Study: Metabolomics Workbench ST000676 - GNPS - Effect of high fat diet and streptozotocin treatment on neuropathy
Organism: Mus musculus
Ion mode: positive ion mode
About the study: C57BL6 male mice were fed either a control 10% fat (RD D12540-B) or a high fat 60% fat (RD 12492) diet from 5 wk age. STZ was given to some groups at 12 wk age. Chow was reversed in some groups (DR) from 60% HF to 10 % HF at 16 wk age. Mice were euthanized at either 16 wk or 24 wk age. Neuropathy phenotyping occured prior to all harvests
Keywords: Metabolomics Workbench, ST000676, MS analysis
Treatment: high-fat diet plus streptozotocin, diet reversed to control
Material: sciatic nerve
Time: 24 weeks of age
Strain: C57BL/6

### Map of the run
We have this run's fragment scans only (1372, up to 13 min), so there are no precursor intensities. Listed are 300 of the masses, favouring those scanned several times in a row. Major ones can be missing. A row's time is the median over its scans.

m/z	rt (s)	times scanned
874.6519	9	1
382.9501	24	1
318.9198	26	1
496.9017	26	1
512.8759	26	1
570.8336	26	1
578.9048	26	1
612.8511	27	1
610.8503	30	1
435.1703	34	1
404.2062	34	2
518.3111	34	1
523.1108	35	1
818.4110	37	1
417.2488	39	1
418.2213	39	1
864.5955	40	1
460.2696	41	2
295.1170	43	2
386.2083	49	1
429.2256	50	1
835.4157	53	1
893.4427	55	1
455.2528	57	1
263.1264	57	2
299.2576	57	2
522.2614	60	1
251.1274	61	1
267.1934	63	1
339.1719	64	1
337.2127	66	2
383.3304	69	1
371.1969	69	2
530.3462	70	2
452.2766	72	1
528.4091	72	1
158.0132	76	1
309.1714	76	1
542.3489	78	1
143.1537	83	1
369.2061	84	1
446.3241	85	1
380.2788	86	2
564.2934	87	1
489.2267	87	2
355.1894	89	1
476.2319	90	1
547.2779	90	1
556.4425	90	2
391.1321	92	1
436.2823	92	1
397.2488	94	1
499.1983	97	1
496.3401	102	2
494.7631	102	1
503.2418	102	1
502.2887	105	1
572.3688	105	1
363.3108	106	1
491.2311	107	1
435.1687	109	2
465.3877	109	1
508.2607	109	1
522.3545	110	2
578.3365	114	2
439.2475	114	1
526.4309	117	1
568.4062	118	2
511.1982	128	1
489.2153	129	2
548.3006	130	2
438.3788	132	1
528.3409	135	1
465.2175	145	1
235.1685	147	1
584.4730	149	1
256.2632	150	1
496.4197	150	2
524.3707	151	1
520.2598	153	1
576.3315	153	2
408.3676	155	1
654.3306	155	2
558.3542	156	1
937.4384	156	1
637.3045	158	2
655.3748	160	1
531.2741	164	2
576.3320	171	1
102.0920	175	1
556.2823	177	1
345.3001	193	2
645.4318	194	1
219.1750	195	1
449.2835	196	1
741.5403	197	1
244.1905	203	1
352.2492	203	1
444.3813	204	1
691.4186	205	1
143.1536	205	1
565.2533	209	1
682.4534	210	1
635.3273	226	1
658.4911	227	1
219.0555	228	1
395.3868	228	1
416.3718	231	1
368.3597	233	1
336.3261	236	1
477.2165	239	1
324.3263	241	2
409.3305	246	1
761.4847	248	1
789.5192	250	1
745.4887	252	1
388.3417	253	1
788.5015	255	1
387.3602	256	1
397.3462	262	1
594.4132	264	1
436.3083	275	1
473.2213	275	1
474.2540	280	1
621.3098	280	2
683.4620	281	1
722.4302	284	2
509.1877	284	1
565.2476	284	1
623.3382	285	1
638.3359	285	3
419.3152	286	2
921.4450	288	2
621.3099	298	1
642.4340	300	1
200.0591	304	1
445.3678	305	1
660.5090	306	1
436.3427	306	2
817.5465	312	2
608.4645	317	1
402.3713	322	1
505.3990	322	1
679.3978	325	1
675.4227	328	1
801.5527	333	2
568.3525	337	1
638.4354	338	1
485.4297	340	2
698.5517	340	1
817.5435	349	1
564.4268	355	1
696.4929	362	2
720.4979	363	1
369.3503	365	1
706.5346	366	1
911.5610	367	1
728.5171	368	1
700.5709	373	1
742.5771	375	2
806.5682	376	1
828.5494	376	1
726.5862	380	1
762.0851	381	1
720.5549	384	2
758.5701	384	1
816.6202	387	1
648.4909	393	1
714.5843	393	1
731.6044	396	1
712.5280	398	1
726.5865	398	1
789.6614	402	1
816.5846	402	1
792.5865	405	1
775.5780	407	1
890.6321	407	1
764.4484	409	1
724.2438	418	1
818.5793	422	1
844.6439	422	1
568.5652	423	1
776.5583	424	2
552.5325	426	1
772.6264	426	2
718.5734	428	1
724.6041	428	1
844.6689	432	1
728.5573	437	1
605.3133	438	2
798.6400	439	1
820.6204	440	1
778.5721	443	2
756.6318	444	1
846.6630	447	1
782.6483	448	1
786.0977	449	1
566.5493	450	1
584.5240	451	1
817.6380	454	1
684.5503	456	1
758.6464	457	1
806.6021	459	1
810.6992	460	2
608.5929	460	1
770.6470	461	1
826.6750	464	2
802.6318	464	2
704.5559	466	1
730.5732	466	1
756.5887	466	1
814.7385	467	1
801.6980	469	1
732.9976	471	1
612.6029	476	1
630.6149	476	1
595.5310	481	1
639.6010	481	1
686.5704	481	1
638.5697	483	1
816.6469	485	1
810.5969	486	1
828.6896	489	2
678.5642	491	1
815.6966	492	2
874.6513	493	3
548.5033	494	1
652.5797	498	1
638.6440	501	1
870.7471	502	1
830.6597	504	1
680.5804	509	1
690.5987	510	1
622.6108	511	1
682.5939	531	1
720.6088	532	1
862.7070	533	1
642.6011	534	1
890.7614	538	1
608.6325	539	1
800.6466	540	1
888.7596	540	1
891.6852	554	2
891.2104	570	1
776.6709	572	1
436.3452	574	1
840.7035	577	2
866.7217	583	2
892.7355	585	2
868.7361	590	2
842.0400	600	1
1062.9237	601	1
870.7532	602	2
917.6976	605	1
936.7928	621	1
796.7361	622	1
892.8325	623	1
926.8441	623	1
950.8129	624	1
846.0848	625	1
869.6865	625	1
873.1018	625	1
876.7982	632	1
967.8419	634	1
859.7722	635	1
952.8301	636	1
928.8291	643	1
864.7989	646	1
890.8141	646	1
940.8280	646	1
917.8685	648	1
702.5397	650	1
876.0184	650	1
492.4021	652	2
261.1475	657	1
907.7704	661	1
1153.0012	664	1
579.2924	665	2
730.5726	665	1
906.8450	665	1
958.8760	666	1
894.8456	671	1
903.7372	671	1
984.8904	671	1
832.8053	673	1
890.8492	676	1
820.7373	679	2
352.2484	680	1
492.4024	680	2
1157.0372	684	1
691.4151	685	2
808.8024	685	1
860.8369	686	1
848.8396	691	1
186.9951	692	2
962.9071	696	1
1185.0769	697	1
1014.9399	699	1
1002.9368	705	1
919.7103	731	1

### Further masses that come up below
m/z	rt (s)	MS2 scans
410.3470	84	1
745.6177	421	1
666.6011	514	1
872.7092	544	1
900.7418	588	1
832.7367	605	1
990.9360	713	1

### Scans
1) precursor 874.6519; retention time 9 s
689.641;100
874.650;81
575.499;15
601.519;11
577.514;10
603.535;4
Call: PS 42:1, C48H92NO10P, [M+H]+; phosphatidylserine by its class-specific fragments.
Annotated peaks: 874.650: C48H93NO10P+ precursor | 603.535: C39H71O4+ | 601.519: C39H69O4+

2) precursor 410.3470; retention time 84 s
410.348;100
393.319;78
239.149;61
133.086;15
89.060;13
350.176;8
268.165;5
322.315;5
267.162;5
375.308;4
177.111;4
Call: [M+NH4]+ of C21H44O6; a weak lead is 2-[2-[2-[2-(2-undecoxyethoxy)ethoxy]ethoxy]ethoxy]ethanol, CCCCCCCCCCCOCCOCCOCCOCCOCCO or something close to it. Class: Organooxygen compounds.
Annotated peaks: 410.348: C21H48NO6+ precursor | 393.319: C21H45O6+ loss of NH3 | 375.308: C21H43O5+ loss of H2O + NH3 | 239.149: C10H23O6+

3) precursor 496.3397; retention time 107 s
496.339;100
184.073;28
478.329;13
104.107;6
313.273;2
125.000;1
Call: [M+H]+ of LPC 16:0, C24H50NO7P (rule-based lipid annotation).
Annotated peaks: 496.339: C24H51NO7P+ precursor | 478.329: C24H49NO6P+ loss of H2O | 313.273: C19H37O3+ | 184.073: C5H15NO4P+ | 125.000: C2H6O4P+ | 104.107: C5H14NO+

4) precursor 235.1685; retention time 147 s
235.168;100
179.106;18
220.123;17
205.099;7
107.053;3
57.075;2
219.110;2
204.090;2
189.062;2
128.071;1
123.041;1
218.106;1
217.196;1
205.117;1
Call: Likely 3,5-Ditert-butyl-4-hydroxybenzaldehyde, CC(C)(C)c1cc(C=O)cc(C(C)(C)C)c1O (C15H22O2, [M+H]+).

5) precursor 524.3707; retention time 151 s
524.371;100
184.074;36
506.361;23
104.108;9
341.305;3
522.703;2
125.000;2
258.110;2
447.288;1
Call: lysophosphatidylcholine; LPC 18:0; C26H54NO7P; [M+H]+.
Annotated peaks: 524.371: C26H55NO7P+ precursor | 506.361: C26H53NO6P+ loss of H2O | 447.288: C23H44O6P+ | 341.305: C21H41O3+ | 258.110: C8H21NO6P+ | 184.074: C5H15NO4P+ | 125.000: C2H6O4P+ | 104.108: C5H14NO+

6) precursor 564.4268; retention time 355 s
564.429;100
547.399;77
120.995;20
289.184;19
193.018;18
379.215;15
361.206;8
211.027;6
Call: [M+NH4]+ of C30H58O6S; a weak lead is Propanoic acid, 3,3'-sulfonylbis-, didodecyl ester, CCCCCCCCCCCCOC(=O)CCS(=O)(=O)CCC(=O)OCCCCCCCCCCCC or something close to it.
Annotated peaks: 564.429: C30H62NO6S+ precursor | 547.399: C30H59O6S+ loss of NH3 | 379.215: C18H35O6S+ | 289.184: C15H29O3S+ | 211.027: C6H11O6S+ | 193.018: C6H9O5S+ | 120.995: C3H5O3S+

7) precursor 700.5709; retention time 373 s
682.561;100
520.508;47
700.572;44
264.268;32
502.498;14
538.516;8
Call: HexCer 18:1;O2/16:0, C40H77NO8, [M+H]+; hexosylceramide by its class-specific fragments.
Annotated peaks: 700.572: C40H78NO8+ precursor | 682.561: C40H76NO7+ loss of H2O | 538.516: C34H68NO3+ | 520.508: C34H66NO2+ | 502.498: C34H64NO+ | 264.268: C18H34N+

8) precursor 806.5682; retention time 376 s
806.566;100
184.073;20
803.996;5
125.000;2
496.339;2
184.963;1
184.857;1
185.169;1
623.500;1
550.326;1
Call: Lipid: PC 38:6 (C46H80NO8P, [M+H]+).
Annotated peaks: 806.566: C46H81NO8P+ precursor | 550.326: C30H49NO6P+ | 184.073: C5H15NO4P+ | 125.000: C2H6O4P+

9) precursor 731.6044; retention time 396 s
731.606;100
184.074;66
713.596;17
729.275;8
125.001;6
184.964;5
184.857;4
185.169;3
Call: [M+H]+ of SM 36:1;O2, C41H83N2O6P (rule-based lipid annotation).
Annotated peaks: 731.606: C41H84N2O6P+ precursor | 713.596: C41H82N2O5P+ loss of H2O | 184.074: C5H15NO4P+ | 125.001: C2H6O4P+

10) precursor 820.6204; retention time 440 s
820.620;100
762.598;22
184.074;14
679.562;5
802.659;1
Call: Level 3: PC O-40:6 | C48H86NO7P | [M+H]+.
Annotated peaks: 820.620: C48H87NO7P+ precursor | 762.598: C46H83O6P+• | 184.074: C5H15NO4P+

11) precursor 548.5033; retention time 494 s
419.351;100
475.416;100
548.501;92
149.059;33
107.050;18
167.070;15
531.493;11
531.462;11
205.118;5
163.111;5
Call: Likely Irganox 1076, CCCCCCCCCCCCCCCCCCOC(=O)CCc1cc(C(C)(C)C)c(O)c(C(C)(C)C)c1 or a close isomer (C35H62O3, [M+NH4]+). Class: Fatty Acyls.
Annotated peaks: 548.501: C35H66NO3+ precursor | 475.416: C31H55O3+ loss of C4H11N | 419.351: C27H47O3+ | 167.070: C9H11O3+ | 163.111: C11H15O+ | 149.059: C9H9O2+ | 107.050: C7H7O+

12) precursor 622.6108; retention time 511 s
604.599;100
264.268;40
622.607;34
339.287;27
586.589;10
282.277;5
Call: Fragments are those of a ceramide. Mass fits Cer 18:1;O2/22:0, C40H79NO3, as [M+H]+.
Annotated peaks: 622.607: C40H80NO3+ precursor | 604.599: C40H78NO2+ loss of H2O | 586.589: C40H76NO+ loss of 2 H2O | 339.287: C21H39O3+ | 264.268: C18H34N+

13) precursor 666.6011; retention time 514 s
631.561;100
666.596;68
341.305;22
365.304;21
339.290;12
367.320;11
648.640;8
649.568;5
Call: DG 38:2, C41H76O5, [M+NH4]+; diacylglycerol by its class-specific fragments.
Annotated peaks: 666.596: C41H80NO5+ precursor | 631.561: C41H75O4+ loss of H2O + NH3 | 367.320: C23H43O3+ | 365.304: C23H41O3+ | 341.305: C21H41O3+ | 339.290: C21H39O3+

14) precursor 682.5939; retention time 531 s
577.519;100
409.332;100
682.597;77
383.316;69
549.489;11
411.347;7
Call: Level 3: TG 38:1 | C41H76O6 | [M+NH4]+.
Annotated peaks: 682.597: C41H80NO6+ precursor | 577.519: C37H69O4+ | 549.489: C35H65O4+ | 411.347: C25H47O4+ | 409.332: C25H45O4+ | 383.316: C23H43O4+

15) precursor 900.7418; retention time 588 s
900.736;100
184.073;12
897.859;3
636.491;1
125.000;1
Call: Probably PC 44:1, C52H102NO8P, as [M+H]+.
Annotated peaks: 900.736: C52H103NO8P+ precursor | 184.073: C5H15NO4P+ | 125.000: C2H6O4P+

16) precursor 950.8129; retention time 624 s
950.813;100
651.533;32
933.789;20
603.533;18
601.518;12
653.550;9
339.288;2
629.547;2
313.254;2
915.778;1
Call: Lipid: TG 58:7 (C61H104O6, [M+NH4]+).
Annotated peaks: 950.813: C61H108NO6+ precursor | 933.789: C61H105O6+ loss of NH3 | 915.778: C61H103O5+ loss of H2O + NH3 | 653.550: C43H73O4+ | 651.533: C43H71O4+ | 629.547: C41H73O4+ | 603.533: C39H71O4+ | 601.518: C39H69O4+ | 339.288: C21H39O3+ | 313.254: C22H33O+

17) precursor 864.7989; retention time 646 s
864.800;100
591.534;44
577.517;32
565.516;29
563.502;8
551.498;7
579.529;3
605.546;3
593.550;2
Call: Lipid: TG 51:1 (C54H102O6, [M+NH4]+).
Annotated peaks: 864.800: C54H106NO6+ precursor | 593.550: C38H73O4+ | 591.534: C38H71O4+ | 577.517: C37H69O4+ | 565.516: C36H69O4+ | 563.502: C36H67O4+

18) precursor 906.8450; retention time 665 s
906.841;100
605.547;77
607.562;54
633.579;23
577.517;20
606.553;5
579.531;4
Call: [M+NH4]+ of TG 54:1, C57H108O6 (rule-based lipid annotation). Sum composition; the individual chains are not resolved.
Annotated peaks: 906.841: C57H112NO6+ precursor | 633.579: C41H77O4+ | 607.562: C39H75O4+ | 605.547: C39H73O4+ | 579.531: C37H71O4+ | 577.517: C37H69O4+

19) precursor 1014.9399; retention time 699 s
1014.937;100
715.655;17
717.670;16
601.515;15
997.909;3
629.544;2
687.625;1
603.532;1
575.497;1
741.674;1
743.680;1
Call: [M+NH4]+ of TG 62:3, C65H120O6 (rule-based lipid annotation). Only the total of carbons and double bonds is known.
Annotated peaks: 1014.937: C65H124NO6+ precursor | 997.909: C65H121O6+ loss of NH3 | 741.674: C49H89O4+ | 717.670: C47H89O4+ | 715.655: C47H87O4+ | 687.625: C45H83O4+ | 603.532: C39H71O4+ | 601.515: C39H69O4+

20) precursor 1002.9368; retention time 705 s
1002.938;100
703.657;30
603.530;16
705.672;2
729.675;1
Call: triacylglycerol; TG 61:2; C64H120O6; [M+NH4]+.
Annotated peaks: 1002.938: C64H124NO6+ precursor | 729.675: C48H89O4+ | 705.672: C46H89O4+ | 703.657: C46H87O4+

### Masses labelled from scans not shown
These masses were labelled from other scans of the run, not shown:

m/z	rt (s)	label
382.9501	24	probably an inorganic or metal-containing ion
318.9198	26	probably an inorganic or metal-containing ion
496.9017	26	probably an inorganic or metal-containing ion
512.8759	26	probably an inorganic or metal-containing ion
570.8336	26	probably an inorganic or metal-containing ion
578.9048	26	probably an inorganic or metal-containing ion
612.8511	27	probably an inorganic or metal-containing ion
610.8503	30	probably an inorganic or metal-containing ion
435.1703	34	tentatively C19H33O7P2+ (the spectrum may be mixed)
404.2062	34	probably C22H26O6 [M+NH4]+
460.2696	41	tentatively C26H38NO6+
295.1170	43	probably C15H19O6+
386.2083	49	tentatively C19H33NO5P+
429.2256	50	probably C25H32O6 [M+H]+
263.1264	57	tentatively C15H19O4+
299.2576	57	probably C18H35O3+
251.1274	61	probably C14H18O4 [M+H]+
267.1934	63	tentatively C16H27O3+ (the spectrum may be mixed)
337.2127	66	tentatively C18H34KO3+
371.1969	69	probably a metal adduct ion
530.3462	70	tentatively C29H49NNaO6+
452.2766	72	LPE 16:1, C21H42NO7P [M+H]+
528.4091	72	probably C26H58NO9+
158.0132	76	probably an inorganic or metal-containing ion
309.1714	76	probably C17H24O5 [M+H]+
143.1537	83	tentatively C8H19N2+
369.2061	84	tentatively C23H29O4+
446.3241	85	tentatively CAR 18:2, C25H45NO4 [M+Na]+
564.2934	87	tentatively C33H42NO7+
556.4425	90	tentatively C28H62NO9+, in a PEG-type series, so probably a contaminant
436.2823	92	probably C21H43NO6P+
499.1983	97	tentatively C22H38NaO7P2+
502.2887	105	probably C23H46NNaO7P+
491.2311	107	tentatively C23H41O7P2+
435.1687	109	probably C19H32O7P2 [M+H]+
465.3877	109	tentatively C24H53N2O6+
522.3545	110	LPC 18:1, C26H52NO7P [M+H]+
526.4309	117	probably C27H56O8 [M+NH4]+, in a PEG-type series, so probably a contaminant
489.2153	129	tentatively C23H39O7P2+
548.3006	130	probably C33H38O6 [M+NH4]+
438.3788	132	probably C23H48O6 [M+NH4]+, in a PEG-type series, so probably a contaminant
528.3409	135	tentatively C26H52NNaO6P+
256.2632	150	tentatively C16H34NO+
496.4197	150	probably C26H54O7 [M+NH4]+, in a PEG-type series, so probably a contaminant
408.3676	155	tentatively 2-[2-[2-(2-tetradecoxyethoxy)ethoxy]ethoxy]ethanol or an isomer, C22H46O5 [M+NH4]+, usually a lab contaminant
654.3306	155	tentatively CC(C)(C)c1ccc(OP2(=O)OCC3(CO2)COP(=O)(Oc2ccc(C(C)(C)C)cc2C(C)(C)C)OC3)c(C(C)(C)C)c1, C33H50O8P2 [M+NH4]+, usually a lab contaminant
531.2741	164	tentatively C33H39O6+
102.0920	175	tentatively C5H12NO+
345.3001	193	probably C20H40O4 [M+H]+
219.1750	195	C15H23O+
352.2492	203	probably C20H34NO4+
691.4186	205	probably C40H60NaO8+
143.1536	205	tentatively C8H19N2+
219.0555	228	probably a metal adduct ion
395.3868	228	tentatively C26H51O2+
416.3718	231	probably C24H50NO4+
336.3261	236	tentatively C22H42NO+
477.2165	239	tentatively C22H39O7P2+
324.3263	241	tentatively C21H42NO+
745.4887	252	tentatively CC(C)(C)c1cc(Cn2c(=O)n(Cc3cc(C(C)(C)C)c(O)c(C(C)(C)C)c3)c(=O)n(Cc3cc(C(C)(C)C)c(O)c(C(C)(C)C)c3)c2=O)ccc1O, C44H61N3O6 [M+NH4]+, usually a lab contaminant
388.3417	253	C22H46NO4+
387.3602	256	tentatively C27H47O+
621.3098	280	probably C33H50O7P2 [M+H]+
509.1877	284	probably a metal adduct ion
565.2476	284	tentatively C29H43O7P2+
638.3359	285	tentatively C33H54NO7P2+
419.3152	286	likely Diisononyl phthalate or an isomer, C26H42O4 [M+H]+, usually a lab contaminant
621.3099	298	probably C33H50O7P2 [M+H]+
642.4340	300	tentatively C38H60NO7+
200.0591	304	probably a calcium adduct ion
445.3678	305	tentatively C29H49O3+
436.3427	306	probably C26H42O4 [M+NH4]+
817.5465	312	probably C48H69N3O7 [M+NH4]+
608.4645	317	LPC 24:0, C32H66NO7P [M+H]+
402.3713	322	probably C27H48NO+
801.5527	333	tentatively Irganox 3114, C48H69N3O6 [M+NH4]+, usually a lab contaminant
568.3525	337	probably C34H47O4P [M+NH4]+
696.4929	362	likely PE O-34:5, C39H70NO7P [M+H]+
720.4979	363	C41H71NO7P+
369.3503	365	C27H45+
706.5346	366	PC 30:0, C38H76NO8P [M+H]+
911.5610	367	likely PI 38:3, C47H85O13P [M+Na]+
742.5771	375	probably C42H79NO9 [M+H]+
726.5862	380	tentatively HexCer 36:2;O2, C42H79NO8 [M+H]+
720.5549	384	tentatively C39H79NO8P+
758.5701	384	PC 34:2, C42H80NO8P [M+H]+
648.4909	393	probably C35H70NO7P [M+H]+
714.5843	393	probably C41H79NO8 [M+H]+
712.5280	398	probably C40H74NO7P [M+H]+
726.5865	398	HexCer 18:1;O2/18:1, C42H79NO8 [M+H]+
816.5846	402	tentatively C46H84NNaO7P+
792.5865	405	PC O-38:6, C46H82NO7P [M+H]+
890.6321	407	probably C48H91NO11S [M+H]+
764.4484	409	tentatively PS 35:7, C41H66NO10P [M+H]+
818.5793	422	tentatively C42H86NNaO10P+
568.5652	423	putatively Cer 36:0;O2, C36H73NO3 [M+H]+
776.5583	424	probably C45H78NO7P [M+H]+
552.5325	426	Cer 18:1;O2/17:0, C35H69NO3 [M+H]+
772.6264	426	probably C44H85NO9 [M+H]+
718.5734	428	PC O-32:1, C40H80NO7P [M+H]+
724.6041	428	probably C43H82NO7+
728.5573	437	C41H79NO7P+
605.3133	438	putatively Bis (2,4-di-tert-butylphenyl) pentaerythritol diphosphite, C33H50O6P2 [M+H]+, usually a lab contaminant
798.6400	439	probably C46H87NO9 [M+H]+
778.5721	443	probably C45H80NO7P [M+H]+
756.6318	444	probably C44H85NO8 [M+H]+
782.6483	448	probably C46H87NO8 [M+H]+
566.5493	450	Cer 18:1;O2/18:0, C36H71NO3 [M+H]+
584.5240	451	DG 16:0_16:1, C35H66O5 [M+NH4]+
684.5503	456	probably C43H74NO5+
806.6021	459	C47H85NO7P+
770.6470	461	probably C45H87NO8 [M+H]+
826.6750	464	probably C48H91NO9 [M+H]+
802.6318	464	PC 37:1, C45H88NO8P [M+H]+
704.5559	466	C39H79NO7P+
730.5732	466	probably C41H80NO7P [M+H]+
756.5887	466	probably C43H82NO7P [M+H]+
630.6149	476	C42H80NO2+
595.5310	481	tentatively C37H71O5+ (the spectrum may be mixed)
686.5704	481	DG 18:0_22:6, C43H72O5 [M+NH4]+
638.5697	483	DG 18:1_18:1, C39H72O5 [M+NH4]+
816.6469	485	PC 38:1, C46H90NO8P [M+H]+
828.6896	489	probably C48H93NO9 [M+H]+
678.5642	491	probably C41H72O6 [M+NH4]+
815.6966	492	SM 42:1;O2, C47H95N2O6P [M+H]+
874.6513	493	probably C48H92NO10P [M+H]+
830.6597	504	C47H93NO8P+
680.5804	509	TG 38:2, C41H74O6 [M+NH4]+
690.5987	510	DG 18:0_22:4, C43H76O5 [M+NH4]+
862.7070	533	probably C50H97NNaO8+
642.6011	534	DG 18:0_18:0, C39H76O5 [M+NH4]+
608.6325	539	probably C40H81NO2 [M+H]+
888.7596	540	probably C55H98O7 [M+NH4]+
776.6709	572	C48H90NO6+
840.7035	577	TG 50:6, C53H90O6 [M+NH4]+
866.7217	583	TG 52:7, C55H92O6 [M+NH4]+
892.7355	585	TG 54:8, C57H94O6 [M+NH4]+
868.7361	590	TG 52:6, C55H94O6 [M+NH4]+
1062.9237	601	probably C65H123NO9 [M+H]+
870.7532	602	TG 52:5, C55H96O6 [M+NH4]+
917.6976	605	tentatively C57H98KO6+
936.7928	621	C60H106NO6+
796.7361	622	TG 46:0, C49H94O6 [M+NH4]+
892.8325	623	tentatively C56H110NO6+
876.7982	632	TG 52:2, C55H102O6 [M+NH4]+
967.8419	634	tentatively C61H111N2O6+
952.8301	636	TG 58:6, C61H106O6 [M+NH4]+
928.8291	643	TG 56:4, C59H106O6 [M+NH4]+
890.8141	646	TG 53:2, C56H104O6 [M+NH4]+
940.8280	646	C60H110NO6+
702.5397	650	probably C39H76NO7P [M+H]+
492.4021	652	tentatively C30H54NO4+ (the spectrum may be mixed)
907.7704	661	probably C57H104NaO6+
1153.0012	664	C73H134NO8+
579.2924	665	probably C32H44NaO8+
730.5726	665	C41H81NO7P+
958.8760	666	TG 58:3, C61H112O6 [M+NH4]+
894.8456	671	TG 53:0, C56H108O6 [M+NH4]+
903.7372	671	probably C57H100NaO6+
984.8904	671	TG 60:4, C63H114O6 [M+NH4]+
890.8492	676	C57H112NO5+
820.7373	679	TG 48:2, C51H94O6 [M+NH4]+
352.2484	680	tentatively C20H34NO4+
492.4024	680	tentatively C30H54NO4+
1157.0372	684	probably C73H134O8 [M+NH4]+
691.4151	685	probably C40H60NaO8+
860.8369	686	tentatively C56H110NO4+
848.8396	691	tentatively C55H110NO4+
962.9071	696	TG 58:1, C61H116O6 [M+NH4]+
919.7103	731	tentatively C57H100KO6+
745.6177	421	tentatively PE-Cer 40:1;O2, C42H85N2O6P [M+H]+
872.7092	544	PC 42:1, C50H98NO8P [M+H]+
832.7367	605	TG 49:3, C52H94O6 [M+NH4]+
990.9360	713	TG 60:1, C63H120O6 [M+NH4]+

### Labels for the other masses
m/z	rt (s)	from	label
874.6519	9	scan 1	PS 42:1, C48H92NO10P [M+H]+
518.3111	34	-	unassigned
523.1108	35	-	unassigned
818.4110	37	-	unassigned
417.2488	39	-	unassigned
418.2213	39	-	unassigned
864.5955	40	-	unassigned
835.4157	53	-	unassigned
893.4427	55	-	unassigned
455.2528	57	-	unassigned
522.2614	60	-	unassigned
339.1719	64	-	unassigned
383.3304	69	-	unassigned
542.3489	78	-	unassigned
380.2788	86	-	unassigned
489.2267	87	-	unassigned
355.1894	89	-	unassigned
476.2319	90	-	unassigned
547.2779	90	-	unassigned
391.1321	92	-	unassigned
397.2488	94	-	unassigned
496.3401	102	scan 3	LPC 16:0, C24H50NO7P [M+H]+
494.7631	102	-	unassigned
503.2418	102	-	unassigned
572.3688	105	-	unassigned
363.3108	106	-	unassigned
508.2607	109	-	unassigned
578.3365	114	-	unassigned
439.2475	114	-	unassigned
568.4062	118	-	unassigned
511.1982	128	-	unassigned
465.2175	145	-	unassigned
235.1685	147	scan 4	likely 3,5-Ditert-butyl-4-hydroxybenzaldehyde, C15H22O2 [M+H]+, usually a lab contaminant
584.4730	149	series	likely an ethoxylated polymer, one of a series with steps of C2H4O
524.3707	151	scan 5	LPC 18:0, C26H54NO7P [M+H]+
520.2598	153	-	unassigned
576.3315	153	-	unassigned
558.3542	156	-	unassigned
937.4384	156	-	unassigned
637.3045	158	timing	probably [M+H]+ of the molecule that gives 654.3306 (C33H50O8P2), usually a lab contaminant
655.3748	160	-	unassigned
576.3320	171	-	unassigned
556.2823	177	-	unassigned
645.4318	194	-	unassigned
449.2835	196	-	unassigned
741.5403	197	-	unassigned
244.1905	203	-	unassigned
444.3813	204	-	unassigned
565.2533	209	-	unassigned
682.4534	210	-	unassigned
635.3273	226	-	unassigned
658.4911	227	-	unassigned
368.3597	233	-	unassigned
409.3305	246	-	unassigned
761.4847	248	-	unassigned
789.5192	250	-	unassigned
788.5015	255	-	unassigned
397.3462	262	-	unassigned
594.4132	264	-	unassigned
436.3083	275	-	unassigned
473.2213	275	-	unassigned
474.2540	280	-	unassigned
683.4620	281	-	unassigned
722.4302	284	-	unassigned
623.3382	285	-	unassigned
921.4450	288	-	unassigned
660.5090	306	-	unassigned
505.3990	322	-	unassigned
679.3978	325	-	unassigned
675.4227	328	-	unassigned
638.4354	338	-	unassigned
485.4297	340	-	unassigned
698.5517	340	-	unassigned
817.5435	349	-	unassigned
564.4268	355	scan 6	tentatively Propanoic acid, 3,3'-sulfonylbis-, didodecyl ester or an isomer, C30H58O6S [M+NH4]+, usually a lab contaminant
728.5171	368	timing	probably [M+Na]+ of the molecule that gives 706.5346 (PC 30:0)
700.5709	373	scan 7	HexCer 18:1;O2/16:0, C40H77NO8 [M+H]+
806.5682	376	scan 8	PC 38:6, C46H80NO8P [M+H]+
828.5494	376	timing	probably [M+Na]+ of the molecule that gives 806.5682 (PC 38:6)
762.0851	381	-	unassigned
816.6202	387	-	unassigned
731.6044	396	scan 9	SM 36:1;O2, C41H83N2O6P [M+H]+
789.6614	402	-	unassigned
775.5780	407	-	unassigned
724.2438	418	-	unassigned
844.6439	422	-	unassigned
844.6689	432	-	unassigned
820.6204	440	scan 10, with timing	PC O-40:6, C48H86NO7P [M+H]+, though it may just be [M+Na]+ of the molecule that gives 798.6400 (C46H87NO9)
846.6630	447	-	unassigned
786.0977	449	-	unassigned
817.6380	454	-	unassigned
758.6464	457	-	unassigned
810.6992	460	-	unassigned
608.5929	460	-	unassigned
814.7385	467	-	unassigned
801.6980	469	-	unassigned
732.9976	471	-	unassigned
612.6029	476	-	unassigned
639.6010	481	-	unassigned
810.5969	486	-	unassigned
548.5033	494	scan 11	likely Irganox 1076 or an isomer, C35H62O3 [M+NH4]+, usually a lab contaminant
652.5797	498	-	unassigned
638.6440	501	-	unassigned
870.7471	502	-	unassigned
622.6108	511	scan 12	Cer 18:1;O2/22:0, C40H79NO3 [M+H]+
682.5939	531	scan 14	TG 38:1, C41H76O6 [M+NH4]+
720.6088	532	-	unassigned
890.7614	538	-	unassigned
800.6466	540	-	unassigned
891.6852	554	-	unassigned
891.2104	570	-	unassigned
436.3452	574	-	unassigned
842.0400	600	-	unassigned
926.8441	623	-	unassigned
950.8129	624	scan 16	TG 58:7, C61H104O6 [M+NH4]+
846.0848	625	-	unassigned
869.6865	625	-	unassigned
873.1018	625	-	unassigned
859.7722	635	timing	probably [M+H]+ of the molecule that gives 876.7982 (TG 52:2)
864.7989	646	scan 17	TG 51:1, C54H102O6 [M+NH4]+
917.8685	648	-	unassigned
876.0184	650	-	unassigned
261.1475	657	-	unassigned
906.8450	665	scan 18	TG 54:1, C57H108O6 [M+NH4]+
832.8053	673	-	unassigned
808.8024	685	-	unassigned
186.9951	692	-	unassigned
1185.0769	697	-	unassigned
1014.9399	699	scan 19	TG 62:3, C65H120O6 [M+NH4]+
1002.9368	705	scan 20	TG 61:2, C64H120O6 [M+NH4]+
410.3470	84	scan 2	tentatively 2-[2-[2-[2-(2-undecoxyethoxy)ethoxy]ethoxy]ethoxy]ethanol or an isomer, C21H44O6 [M+NH4]+, usually a lab contaminant
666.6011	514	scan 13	DG 38:2, C41H76O5 [M+NH4]+
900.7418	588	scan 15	likely PC 44:1, C52H102NO8P [M+H]+

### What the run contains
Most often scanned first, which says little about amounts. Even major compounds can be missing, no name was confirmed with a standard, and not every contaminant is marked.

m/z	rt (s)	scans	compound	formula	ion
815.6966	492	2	SM 42:1;O2	C47H95N2O6P	[M+H]+
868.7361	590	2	TG 52:6	C55H94O6	[M+NH4]+
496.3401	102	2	LPC 16:0	C24H50NO7P	[M+H]+
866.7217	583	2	TG 52:7	C55H92O6	[M+NH4]+
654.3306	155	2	tentatively CC(C)(C)c1ccc(OP2(=O)OCC3(CO2)COP(=O)(Oc2ccc(C(C)(C)C)cc2C(C)(C)C)OC3)c(C(C)(C)C)c1, usually a lab contaminant	C33H50O8P2	[M+NH4]+
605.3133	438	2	putatively Bis (2,4-di-tert-butylphenyl) pentaerythritol diphosphite, usually a lab contaminant	C33H50O6P2	[M+H]+
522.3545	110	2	LPC 18:1	C26H52NO7P	[M+H]+
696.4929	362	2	likely PE O-34:5	C39H70NO7P	[M+H]+
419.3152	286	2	likely Diisononyl phthalate or an isomer, usually a lab contaminant	C26H42O4	[M+H]+
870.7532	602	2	TG 52:5	C55H96O6	[M+NH4]+
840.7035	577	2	TG 50:6	C53H90O6	[M+NH4]+
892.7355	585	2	TG 54:8	C57H94O6	[M+NH4]+
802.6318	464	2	PC 37:1	C45H88NO8P	[M+H]+
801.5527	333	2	tentatively Irganox 3114, usually a lab contaminant	C48H69N3O6	[M+NH4]+
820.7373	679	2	TG 48:2	C51H94O6	[M+NH4]+
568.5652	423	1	putatively Cer 36:0;O2	C36H73NO3	[M+H]+
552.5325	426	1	Cer 18:1;O2/17:0	C35H69NO3	[M+H]+
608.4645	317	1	LPC 24:0	C32H66NO7P	[M+H]+
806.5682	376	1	PC 38:6	C46H80NO8P	[M+H]+
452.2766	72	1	LPE 16:1	C21H42NO7P	[M+H]+
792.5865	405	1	PC O-38:6	C46H82NO7P	[M+H]+
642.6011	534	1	DG 18:0_18:0	C39H76O5	[M+NH4]+
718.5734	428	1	PC O-32:1	C40H80NO7P	[M+H]+
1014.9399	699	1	TG 62:3	C65H120O6	[M+NH4]+
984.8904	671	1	TG 60:4	C63H114O6	[M+NH4]+
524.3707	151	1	LPC 18:0	C26H54NO7P	[M+H]+
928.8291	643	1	TG 56:4	C59H106O6	[M+NH4]+
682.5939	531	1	TG 38:1	C41H76O6	[M+NH4]+
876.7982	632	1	TG 52:2	C55H102O6	[M+NH4]+
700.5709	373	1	HexCer 18:1;O2/16:0	C40H77NO8	[M+H]+
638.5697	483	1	DG 18:1_18:1	C39H72O5	[M+NH4]+
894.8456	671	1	TG 53:0	C56H108O6	[M+NH4]+
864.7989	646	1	TG 51:1	C54H102O6	[M+NH4]+
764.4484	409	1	tentatively PS 35:7	C41H66NO10P	[M+H]+
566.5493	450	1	Cer 18:1;O2/18:0	C36H71NO3	[M+H]+
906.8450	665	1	TG 54:1	C57H108O6	[M+NH4]+
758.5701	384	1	PC 34:2	C42H80NO8P	[M+H]+
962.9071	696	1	TG 58:1	C61H116O6	[M+NH4]+
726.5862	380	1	tentatively HexCer 36:2;O2	C42H79NO8	[M+H]+
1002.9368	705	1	TG 61:2	C64H120O6	[M+NH4]+
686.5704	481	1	DG 18:0_22:6	C43H72O5	[M+NH4]+
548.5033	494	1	likely Irganox 1076 or an isomer, usually a lab contaminant	C35H62O3	[M+NH4]+
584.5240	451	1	DG 16:0_16:1	C35H66O5	[M+NH4]+
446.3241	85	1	tentatively CAR 18:2	C25H45NO4	[M+Na]+
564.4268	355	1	tentatively Propanoic acid, 3,3'-sulfonylbis-, didodecyl ester or an isomer, usually a lab contaminant	C30H58O6S	[M+NH4]+
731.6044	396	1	SM 36:1;O2	C41H83N2O6P	[M+H]+
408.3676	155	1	tentatively 2-[2-[2-(2-tetradecoxyethoxy)ethoxy]ethoxy]ethanol or an isomer, usually a lab contaminant	C22H46O5	[M+NH4]+
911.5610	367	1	likely PI 38:3	C47H85O13P	[M+Na]+
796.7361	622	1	TG 46:0	C49H94O6	[M+NH4]+
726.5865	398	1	HexCer 18:1;O2/18:1	C42H79NO8	[M+H]+
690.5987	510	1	DG 18:0_22:4	C43H76O5	[M+NH4]+
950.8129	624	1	TG 58:7	C61H104O6	[M+NH4]+
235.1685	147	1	likely 3,5-Ditert-butyl-4-hydroxybenzaldehyde, usually a lab contaminant	C15H22O2	[M+H]+
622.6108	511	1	Cer 18:1;O2/22:0	C40H79NO3	[M+H]+
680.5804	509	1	TG 38:2	C41H74O6	[M+NH4]+
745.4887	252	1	tentatively CC(C)(C)c1cc(Cn2c(=O)n(Cc3cc(C(C)(C)C)c(O)c(C(C)(C)C)c3)c(=O)n(Cc3cc(C(C)(C)C)c(O)c(C(C)(C)C)c3)c2=O)ccc1O, usually a lab contaminant	C44H61N3O6	[M+NH4]+
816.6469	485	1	PC 38:1	C46H90NO8P	[M+H]+
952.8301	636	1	TG 58:6	C61H106O6	[M+NH4]+
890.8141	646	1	TG 53:2	C56H104O6	[M+NH4]+
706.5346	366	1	PC 30:0	C38H76NO8P	[M+H]+
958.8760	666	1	TG 58:3	C61H112O6	[M+NH4]+
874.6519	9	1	PS 42:1	C48H92NO10P	[M+H]+
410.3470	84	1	tentatively 2-[2-[2-[2-(2-undecoxyethoxy)ethoxy]ethoxy]ethoxy]ethanol or an isomer, usually a lab contaminant	C21H44O6	[M+NH4]+
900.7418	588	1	likely PC 44:1	C52H102NO8P	[M+H]+
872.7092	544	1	PC 42:1	C50H98NO8P	[M+H]+
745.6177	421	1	tentatively PE-Cer 40:1;O2	C42H85N2O6P	[M+H]+
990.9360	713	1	TG 60:1	C63H120O6	[M+NH4]+
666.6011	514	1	DG 38:2	C41H76O5	[M+NH4]+
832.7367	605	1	TG 49:3	C52H94O6	[M+NH4]+